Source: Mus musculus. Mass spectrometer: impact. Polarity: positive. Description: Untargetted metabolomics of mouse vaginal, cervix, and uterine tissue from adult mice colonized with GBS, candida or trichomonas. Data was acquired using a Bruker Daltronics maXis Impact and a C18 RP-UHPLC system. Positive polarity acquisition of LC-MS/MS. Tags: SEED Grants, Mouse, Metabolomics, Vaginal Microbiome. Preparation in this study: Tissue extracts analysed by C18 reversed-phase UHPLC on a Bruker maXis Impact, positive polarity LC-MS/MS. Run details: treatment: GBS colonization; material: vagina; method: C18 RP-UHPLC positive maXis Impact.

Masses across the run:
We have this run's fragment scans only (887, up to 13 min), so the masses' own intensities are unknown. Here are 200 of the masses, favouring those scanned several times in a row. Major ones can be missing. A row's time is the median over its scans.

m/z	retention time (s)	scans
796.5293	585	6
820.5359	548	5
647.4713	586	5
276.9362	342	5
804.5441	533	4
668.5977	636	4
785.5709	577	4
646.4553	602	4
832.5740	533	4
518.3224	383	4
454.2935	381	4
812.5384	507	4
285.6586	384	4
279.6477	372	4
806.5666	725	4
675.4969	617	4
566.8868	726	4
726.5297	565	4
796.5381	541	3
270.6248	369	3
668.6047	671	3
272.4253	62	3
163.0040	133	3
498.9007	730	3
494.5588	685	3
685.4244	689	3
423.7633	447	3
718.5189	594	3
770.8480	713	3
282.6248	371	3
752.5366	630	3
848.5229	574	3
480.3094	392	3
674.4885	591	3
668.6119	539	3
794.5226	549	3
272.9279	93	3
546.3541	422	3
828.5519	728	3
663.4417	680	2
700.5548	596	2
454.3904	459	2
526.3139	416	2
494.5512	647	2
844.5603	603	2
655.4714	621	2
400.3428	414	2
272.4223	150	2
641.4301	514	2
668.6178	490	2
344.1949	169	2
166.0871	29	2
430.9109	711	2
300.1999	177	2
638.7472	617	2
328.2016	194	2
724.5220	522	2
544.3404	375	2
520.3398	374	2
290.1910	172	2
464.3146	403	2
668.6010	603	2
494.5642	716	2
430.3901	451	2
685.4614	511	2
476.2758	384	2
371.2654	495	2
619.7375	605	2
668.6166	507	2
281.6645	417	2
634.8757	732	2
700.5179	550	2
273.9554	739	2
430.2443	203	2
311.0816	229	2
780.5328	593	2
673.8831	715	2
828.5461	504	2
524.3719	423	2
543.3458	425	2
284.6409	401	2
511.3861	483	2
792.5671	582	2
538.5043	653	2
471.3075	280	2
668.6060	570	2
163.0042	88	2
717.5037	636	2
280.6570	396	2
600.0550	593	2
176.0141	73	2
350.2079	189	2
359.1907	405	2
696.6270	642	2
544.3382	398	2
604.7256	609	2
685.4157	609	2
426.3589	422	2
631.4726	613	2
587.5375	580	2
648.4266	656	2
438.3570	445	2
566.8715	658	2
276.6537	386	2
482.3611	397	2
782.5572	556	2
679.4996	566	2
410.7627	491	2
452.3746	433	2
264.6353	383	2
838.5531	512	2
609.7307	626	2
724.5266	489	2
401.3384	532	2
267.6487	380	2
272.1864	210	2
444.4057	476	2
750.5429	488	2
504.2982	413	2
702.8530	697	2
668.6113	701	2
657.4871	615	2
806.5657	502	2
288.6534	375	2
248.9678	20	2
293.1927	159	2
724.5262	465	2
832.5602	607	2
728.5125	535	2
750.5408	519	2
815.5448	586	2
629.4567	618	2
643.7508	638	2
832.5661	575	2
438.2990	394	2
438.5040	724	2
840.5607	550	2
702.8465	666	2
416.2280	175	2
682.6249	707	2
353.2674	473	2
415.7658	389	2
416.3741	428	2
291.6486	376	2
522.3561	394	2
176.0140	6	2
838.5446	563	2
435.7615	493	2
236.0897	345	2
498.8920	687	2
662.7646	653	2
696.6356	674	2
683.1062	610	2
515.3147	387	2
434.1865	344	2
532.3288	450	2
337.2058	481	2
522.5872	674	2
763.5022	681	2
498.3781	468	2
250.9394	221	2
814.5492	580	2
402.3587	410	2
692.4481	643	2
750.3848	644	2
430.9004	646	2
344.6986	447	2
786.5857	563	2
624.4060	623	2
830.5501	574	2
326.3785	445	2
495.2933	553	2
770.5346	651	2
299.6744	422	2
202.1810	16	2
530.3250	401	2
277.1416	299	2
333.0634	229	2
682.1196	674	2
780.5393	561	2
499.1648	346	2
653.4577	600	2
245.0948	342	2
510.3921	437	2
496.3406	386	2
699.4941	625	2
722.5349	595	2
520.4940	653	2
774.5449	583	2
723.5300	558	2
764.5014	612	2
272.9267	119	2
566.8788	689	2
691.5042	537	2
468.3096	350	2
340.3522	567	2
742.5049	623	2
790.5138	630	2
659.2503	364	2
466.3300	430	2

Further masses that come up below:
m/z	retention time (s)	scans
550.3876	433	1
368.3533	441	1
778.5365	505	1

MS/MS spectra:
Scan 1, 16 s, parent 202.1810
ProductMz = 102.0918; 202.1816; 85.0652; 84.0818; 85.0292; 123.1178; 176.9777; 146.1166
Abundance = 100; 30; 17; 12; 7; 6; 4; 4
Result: [M+H]+ of 4-Hydroxy-1-(2-hydroxyethyl)-2,2,6,6-tetramethylpiperidine (C11H23NO2); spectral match. CC1(C)CC(O)CC(C)(C)N1CCO.
Peaks:
84.0818: C5H10N+ tetrahydropyridinium (piperidine type)
85.0652: C5H9O+
102.0918: C5H12NO+
123.1178: C9H15+
202.1816: precursor

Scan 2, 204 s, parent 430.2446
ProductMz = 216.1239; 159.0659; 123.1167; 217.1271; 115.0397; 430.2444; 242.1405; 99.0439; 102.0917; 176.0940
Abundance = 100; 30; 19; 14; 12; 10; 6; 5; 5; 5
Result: [M+H]+ of C21H35NO8, probably COC(=O)CCC(=O)OCCN1C(C)(C)CC(OC(=O)CCC(=O)OC)CC1(C)C.
Peaks:
99.0439: C5H7O2+
102.0917: C5H12NO+
115.0397: C5H7O3+ (*C(=O)CCC(=O)OC)
123.1167: C9H15+
159.0659: C7H11O4+ (*CCOC(=O)CCC(=O)OC)
216.1239: C10H18NO4+
242.1405: C12H20NO4+
430.2444: precursor
Structure candidates for C21H35NO8 [M+H]+, most likely first:
COC(=O)CCC(=O)OCCN1C(C)(C)CC(OC(=O)CCC(=O)OC)CC1(C)C (0.78)
not listed (0.22)

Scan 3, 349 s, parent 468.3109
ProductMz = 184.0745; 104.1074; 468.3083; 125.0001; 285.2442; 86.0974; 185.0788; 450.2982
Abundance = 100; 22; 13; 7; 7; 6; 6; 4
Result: Lipid: LPC 14:0 (C22H46NO7P, [M+H]+).
Peaks:
86.0974: C5H12N+
104.1074: C5H14NO+
125.0001: C2H6O4P+
184.0745: C5H15NO4P+
285.2442: C17H33O3+
450.2982: C22H45NO6P+ (H2O lost)
468.3083: precursor

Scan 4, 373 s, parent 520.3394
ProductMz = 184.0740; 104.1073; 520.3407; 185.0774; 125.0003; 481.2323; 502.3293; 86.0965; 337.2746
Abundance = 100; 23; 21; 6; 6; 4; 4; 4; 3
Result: Fragments are those of a lysophosphatidylcholine. Mass fits LPC 18:2, C26H50NO7P, as [M+H]+.
Peaks:
104.1073: C5H14NO+
125.0003: C2H6O4P+
184.0740: C5H15NO4P+
520.3407: precursor

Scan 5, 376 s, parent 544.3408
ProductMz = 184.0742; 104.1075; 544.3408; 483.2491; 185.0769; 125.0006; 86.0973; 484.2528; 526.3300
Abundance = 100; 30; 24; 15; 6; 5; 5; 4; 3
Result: Likely the lipid LPC 20:4 (C28H50NO7P, [M+H]+).
Peaks:
86.0973: C5H12N+
104.1075: C5H14NO+
125.0006: C2H6O4P+
184.0742: C5H15NO4P+
544.3408: precursor

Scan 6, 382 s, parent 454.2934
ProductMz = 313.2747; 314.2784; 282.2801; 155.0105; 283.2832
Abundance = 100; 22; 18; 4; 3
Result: Fragments are those of a lysophosphatidylethanolamine. Mass fits LPE 16:0, C21H44NO7P, as [M+H]+.
Peaks:
155.0105: C3H8O5P+
282.2801: C18H36NO+
313.2747: C19H37O3+

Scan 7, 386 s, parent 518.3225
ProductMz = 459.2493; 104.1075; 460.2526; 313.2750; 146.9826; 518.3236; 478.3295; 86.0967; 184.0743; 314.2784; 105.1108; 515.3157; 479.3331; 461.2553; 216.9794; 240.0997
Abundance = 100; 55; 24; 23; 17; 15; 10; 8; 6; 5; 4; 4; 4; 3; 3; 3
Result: [M+Na]+ of C24H50NO7P. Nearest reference: LPC 16:0; the fit is partial. The spectrum gives chain length, not branching or attachment site.
Peaks:
86.0967: C5H12N+
104.1075: C5H14NO+
146.9826: C2H5NaO4P+
313.2750: C19H37O3+
459.2493: C21H41NaO7P+ (C3H9N lost)

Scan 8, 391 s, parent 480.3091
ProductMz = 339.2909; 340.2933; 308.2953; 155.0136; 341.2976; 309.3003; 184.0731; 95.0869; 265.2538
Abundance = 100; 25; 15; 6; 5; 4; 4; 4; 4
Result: Fragments are those of a lysophosphatidylethanolamine. Mass fits LPE 18:1, C23H46NO7P, as [M+H]+.
Peaks:
308.2953: C20H38NO+
339.2909: C21H39O3+

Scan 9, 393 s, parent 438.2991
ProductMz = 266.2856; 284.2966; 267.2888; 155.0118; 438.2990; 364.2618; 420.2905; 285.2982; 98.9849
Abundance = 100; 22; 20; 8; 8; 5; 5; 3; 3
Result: Lipid LPE O-16:1 (C21H44NO6P, [M+H]+), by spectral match.
Peaks:
98.9849: H4O4P+
155.0118: C3H8O5P+
266.2856: C18H36N+
284.2966: C18H38NO+
364.2618: C18H39NO4P+ (C3H6O2 lost)
438.2990: precursor

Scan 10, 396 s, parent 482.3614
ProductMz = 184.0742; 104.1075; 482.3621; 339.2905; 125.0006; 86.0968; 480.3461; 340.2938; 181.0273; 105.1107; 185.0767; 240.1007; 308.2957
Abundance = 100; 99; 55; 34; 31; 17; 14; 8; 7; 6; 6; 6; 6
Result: Tentative: LPC O-16:0 (C24H52NO6P, [M+H]+).
Peaks:
86.0968: C5H12N+
104.1075: C5H14NO+
125.0006: C2H6O4P+
184.0742: C5H15NO4P+
482.3621: precursor

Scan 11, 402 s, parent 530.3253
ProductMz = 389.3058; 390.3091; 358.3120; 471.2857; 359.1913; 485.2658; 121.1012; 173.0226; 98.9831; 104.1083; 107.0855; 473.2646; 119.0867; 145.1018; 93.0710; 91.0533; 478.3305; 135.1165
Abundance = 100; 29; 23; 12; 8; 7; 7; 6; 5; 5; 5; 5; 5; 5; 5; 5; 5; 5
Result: Level 3: LPE 22:4 | C27H48NO7P | [M+H]+.
Peaks:
93.0710: C7H9+
107.0855: C8H11+
119.0867: C9H11+
121.1012: C9H13+
135.1165: C10H15+
145.1018: C11H13+
173.0226: C3H10O6P+
358.3120: C24H40NO+
389.3058: C25H41O3+

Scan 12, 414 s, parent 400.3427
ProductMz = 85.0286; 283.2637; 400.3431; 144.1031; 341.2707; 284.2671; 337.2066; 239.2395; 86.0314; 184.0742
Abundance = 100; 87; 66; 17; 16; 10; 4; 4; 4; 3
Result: Lipid: CAR 16:0 (C23H45NO4, [M+H]+).
Peaks:
85.0286: C4H5O2+
144.1031: C7H14NO2+
283.2637: C18H35O2+
341.2707: C20H37O4+ (C3H9N lost)
400.3431: precursor

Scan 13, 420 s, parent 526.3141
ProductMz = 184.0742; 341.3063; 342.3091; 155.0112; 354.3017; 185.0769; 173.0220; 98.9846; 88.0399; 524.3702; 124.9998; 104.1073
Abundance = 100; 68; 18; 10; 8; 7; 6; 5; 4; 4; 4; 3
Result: Tentatively the lipid LPS 18:0 (C24H48NO9P, [M+H]+).
Peaks:
88.0399: C3H6NO2+
98.9846: H4O4P+
155.0112: C3H8O5P+
173.0220: C3H10O6P+
184.0742: C5H15NO4P+
341.3063: C21H41O3+
354.3017: C21H40NO3+

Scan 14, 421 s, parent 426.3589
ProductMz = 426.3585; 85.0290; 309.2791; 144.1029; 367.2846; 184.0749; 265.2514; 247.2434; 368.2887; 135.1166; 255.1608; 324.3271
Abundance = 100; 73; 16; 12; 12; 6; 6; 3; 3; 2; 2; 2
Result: CAR 18:1, C25H47NO4, [M+H]+; acylcarnitine by its class-specific fragments.
Peaks:
85.0290: C4H5O2+
144.1029: C7H14NO2+
247.2434: C18H31+
309.2791: C20H37O2+
367.2846: C22H39O4+ (C3H9N lost)
426.3585: precursor

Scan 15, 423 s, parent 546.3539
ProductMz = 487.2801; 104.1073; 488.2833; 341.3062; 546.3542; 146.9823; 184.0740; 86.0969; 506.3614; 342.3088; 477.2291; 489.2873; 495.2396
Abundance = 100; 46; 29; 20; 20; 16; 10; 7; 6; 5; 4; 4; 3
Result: C26H54NO7P, seen as [M+Na]+: LPC 18:0. Branching and the place of the chain on the backbone are not determined.
Peaks:
86.0969: C5H12N+
104.1073: C5H14NO+
146.9823: C2H5NaO4P+
341.3062: C21H41O3+
487.2801: C23H45NaO7P+ (C3H9N lost)
546.3542: precursor

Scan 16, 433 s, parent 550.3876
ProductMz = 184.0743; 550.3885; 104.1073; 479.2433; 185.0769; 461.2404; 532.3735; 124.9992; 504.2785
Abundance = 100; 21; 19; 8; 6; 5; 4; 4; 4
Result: Level 3: LPC 20:1 | C28H56NO7P | [M+H]+.
Peaks:
104.1073: C5H14NO+
184.0743: C5H15NO4P+
550.3885: precursor

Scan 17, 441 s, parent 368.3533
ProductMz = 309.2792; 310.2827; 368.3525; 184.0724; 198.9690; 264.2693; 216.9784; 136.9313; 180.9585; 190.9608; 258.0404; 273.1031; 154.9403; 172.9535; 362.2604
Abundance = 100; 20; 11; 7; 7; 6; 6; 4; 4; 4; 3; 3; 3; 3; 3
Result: Tentatively the lipid FA 18:1 ester of choline (C23H46NO2, [M]+). A better scan would help confirm this.
Peaks:
264.2693: C18H34N+
309.2792: C20H37O2+ (C3H9N lost)
368.3525: precursor

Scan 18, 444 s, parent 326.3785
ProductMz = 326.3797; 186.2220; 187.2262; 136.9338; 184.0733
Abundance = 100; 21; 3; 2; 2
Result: Tentatively Didecyl-dimethylammonium, CCCCCCCCCC[N+](C)(C)CCCCCCCCCC or a related isomer (C22H48N, [M]+).
Peaks:
186.2220: C12H28N+
326.3797: precursor

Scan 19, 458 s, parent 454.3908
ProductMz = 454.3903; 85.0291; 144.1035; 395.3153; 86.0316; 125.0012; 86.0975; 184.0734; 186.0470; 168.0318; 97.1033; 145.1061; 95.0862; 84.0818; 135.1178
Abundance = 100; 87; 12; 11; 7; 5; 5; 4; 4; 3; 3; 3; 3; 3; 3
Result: Level 3: CAR 20:1 | C27H51NO4 | [M+H]+.
Peaks:
85.0291: C4H5O2+
86.0975: C5H12N+
454.3903: precursor

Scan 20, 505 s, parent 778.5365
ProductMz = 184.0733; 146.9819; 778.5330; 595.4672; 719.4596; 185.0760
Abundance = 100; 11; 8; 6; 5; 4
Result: [M+H]+ of PC 36:6, C44H76NO8P.
Peaks:
184.0733: C5H15NO4P+

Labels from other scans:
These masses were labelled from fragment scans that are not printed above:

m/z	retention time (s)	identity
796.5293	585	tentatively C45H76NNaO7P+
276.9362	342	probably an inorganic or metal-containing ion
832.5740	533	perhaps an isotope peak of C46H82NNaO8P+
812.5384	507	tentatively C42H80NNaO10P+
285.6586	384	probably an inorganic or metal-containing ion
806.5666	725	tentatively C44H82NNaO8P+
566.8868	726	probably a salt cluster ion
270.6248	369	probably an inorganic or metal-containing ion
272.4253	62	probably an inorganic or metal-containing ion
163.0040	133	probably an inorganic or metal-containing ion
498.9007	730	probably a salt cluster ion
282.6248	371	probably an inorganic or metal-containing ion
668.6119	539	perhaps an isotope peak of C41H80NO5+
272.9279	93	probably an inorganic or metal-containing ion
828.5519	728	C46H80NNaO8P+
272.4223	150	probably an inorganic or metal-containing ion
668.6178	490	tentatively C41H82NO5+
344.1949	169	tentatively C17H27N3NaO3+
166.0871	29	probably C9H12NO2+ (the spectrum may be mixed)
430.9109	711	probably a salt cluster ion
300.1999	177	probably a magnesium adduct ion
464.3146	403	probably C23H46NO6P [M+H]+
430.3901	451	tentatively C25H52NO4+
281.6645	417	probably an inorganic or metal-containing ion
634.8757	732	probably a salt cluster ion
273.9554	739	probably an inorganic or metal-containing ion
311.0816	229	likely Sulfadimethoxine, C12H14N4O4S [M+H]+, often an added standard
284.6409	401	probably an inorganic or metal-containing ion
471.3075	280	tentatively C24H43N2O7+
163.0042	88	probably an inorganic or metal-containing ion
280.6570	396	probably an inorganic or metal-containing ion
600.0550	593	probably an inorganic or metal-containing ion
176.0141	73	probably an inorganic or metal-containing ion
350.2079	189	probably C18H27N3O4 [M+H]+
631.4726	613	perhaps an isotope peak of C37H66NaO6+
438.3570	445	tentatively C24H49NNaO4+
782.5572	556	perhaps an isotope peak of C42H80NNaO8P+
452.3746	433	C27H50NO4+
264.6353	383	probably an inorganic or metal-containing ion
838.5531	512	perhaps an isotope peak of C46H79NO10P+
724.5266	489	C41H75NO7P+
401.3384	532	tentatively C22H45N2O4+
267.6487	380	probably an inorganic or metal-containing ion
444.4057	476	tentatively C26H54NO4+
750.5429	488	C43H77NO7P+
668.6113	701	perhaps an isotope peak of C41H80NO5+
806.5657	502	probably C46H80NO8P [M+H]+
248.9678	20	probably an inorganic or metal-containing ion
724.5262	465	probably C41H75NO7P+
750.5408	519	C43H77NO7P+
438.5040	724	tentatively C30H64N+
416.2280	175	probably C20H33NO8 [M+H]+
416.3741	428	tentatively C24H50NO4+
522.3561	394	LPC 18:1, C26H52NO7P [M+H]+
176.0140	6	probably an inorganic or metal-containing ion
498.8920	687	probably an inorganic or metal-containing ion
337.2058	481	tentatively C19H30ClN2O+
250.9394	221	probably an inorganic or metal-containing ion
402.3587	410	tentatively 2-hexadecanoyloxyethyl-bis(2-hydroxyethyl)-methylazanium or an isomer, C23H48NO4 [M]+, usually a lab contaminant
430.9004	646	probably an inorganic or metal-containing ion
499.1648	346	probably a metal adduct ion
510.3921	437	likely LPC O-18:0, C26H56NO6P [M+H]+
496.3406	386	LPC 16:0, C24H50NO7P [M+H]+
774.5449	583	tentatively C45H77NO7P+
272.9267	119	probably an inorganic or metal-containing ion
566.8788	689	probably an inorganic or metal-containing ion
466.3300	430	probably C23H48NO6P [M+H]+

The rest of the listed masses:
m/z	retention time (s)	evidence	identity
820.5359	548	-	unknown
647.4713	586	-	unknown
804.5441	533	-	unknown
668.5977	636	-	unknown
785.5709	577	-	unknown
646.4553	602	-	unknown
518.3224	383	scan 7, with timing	probably [M+Na]+ of the molecule that gives 496.3406 (LPC 16:0)
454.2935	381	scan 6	LPE 16:0, C21H44NO7P [M+H]+
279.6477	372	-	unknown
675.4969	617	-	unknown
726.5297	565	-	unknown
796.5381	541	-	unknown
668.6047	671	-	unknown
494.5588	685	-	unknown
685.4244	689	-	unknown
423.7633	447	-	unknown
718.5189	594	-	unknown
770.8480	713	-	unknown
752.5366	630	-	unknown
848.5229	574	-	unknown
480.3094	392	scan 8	LPE 18:1, C23H46NO7P [M+H]+
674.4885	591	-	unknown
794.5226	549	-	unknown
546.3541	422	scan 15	putatively LPC 18:0, C26H54NO7P [M+Na]+
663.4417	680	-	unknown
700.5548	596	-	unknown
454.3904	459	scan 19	CAR 20:1, C27H51NO4 [M+H]+
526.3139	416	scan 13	tentatively LPS 18:0, C24H48NO9P [M+H]+
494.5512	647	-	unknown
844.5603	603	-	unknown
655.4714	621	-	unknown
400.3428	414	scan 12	CAR 16:0, C23H45NO4 [M+H]+
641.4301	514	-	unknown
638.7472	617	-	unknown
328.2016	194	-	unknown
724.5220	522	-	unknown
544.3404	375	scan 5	likely LPC 20:4, C28H50NO7P [M+H]+
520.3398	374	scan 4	LPC 18:2, C26H50NO7P [M+H]+
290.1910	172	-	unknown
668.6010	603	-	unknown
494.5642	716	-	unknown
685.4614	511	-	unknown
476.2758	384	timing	probably [M+Na]+ of the molecule that gives 454.2935 (LPE 16:0)
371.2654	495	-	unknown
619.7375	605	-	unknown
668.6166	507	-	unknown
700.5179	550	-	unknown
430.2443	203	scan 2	likely COC(=O)CCC(=O)OCCN1C(C)(C)CC(OC(=O)CCC(=O)OC)CC1(C)C, C21H35NO8 [M+H]+, usually a lab contaminant
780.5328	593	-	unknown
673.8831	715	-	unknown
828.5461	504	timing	probably [M+Na]+ of the molecule that gives 806.5657 (C46H80NO8P)
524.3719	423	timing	probably [M+H]+ of the molecule that gives 546.3541 (putatively LPC 18:0)
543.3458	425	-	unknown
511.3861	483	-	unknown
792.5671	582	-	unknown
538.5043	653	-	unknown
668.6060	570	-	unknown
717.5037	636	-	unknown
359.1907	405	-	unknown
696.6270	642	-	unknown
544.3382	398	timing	probably [M+Na]+ of the molecule that gives 522.3561 (LPC 18:1)
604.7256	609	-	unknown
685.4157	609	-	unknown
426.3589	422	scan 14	CAR 18:1, C25H47NO4 [M+H]+
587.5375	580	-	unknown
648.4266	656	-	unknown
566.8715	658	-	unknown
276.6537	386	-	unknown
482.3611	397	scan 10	tentatively LPC O-16:0 or an isomer, C24H52NO6P [M+H]+
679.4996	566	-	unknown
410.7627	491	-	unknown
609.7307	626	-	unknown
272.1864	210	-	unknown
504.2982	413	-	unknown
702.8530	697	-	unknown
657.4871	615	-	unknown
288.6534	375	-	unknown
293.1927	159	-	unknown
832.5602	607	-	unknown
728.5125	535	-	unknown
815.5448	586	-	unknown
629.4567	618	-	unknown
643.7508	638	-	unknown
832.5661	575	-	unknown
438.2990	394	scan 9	putatively LPE O-16:1, C21H44NO6P [M+H]+
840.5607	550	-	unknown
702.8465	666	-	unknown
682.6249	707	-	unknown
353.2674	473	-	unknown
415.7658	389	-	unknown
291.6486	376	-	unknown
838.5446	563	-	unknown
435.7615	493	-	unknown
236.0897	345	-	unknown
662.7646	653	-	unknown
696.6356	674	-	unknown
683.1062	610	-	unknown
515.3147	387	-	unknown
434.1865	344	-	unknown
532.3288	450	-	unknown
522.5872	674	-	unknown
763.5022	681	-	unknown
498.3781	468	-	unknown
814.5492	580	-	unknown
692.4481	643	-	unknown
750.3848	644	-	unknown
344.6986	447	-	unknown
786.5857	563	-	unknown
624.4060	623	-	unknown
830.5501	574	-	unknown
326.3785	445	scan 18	tentatively Didecyl-dimethylammonium or an isomer, C22H48N [M]+, usually a lab contaminant
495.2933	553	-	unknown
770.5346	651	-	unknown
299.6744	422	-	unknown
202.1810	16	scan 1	putatively 4-Hydroxy-1-(2-hydroxyethyl)-2,2,6,6-tetramethylpiperidine, C11H23NO2 [M+H]+, usually a lab contaminant
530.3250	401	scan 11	LPE 22:4, C27H48NO7P [M+H]+
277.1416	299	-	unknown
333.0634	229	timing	probably [M+Na]+ of the molecule that gives 311.0816 (likely Sulfadimethoxine), often an added standard
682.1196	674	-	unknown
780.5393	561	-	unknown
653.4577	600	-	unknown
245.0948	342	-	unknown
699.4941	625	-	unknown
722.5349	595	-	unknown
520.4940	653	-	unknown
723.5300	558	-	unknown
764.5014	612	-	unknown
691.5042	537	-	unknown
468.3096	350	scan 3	LPC 14:0, C22H46NO7P [M+H]+
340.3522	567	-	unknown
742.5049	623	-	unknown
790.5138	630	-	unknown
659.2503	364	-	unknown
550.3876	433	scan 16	LPC 20:1, C28H56NO7P [M+H]+
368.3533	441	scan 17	tentatively FA 18:1 ester of choline, C23H46NO2 [M]+
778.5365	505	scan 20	PC 36:6, C44H76NO8P [M+H]+

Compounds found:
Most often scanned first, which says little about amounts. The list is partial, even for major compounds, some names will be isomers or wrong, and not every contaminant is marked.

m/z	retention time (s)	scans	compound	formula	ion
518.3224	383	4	LPC 16:0	C24H50NO7P	probably [M+Na]+
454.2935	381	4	LPE 16:0	C21H44NO7P	[M+H]+
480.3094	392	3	LPE 18:1	C23H46NO7P	[M+H]+
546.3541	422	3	putatively LPC 18:0	C26H54NO7P	[M+Na]+
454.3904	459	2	CAR 20:1	C27H51NO4	[M+H]+
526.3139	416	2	tentatively LPS 18:0	C24H48NO9P	[M+H]+
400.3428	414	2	CAR 16:0	C23H45NO4	[M+H]+
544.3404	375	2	likely LPC 20:4	C28H50NO7P	[M+H]+
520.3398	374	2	LPC 18:2	C26H50NO7P	[M+H]+
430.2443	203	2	likely COC(=O)CCC(=O)OCCN1C(C)(C)CC(OC(=O)CCC(=O)OC)CC1(C)C, usually a lab contaminant	C21H35NO8	[M+H]+
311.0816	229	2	likely Sulfadimethoxine, often an added standard	C12H14N4O4S	[M+H]+
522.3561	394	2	LPC 18:1	C26H52NO7P	[M+H]+
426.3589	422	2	CAR 18:1	C25H47NO4	[M+H]+
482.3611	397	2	tentatively LPC O-16:0 or an isomer	C24H52NO6P	[M+H]+
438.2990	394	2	putatively LPE O-16:1	C21H44NO6P	[M+H]+
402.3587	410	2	tentatively 2-hexadecanoyloxyethyl-bis(2-hydroxyethyl)-methylazanium or an isomer, usually a lab contaminant	C23H48NO4	[M]+
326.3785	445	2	tentatively Didecyl-dimethylammonium or an isomer, usually a lab contaminant	C22H48N	[M]+
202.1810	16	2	putatively 4-Hydroxy-1-(2-hydroxyethyl)-2,2,6,6-tetramethylpiperidine, usually a lab contaminant	C11H23NO2	[M+H]+
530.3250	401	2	LPE 22:4	C27H48NO7P	[M+H]+
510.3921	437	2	likely LPC O-18:0	C26H56NO6P	[M+H]+
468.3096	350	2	LPC 14:0	C22H46NO7P	[M+H]+
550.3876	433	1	LPC 20:1	C28H56NO7P	[M+H]+
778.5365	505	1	PC 36:6	C44H76NO8P	[M+H]+
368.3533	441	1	tentatively FA 18:1 ester of choline	C23H46NO2	[M]+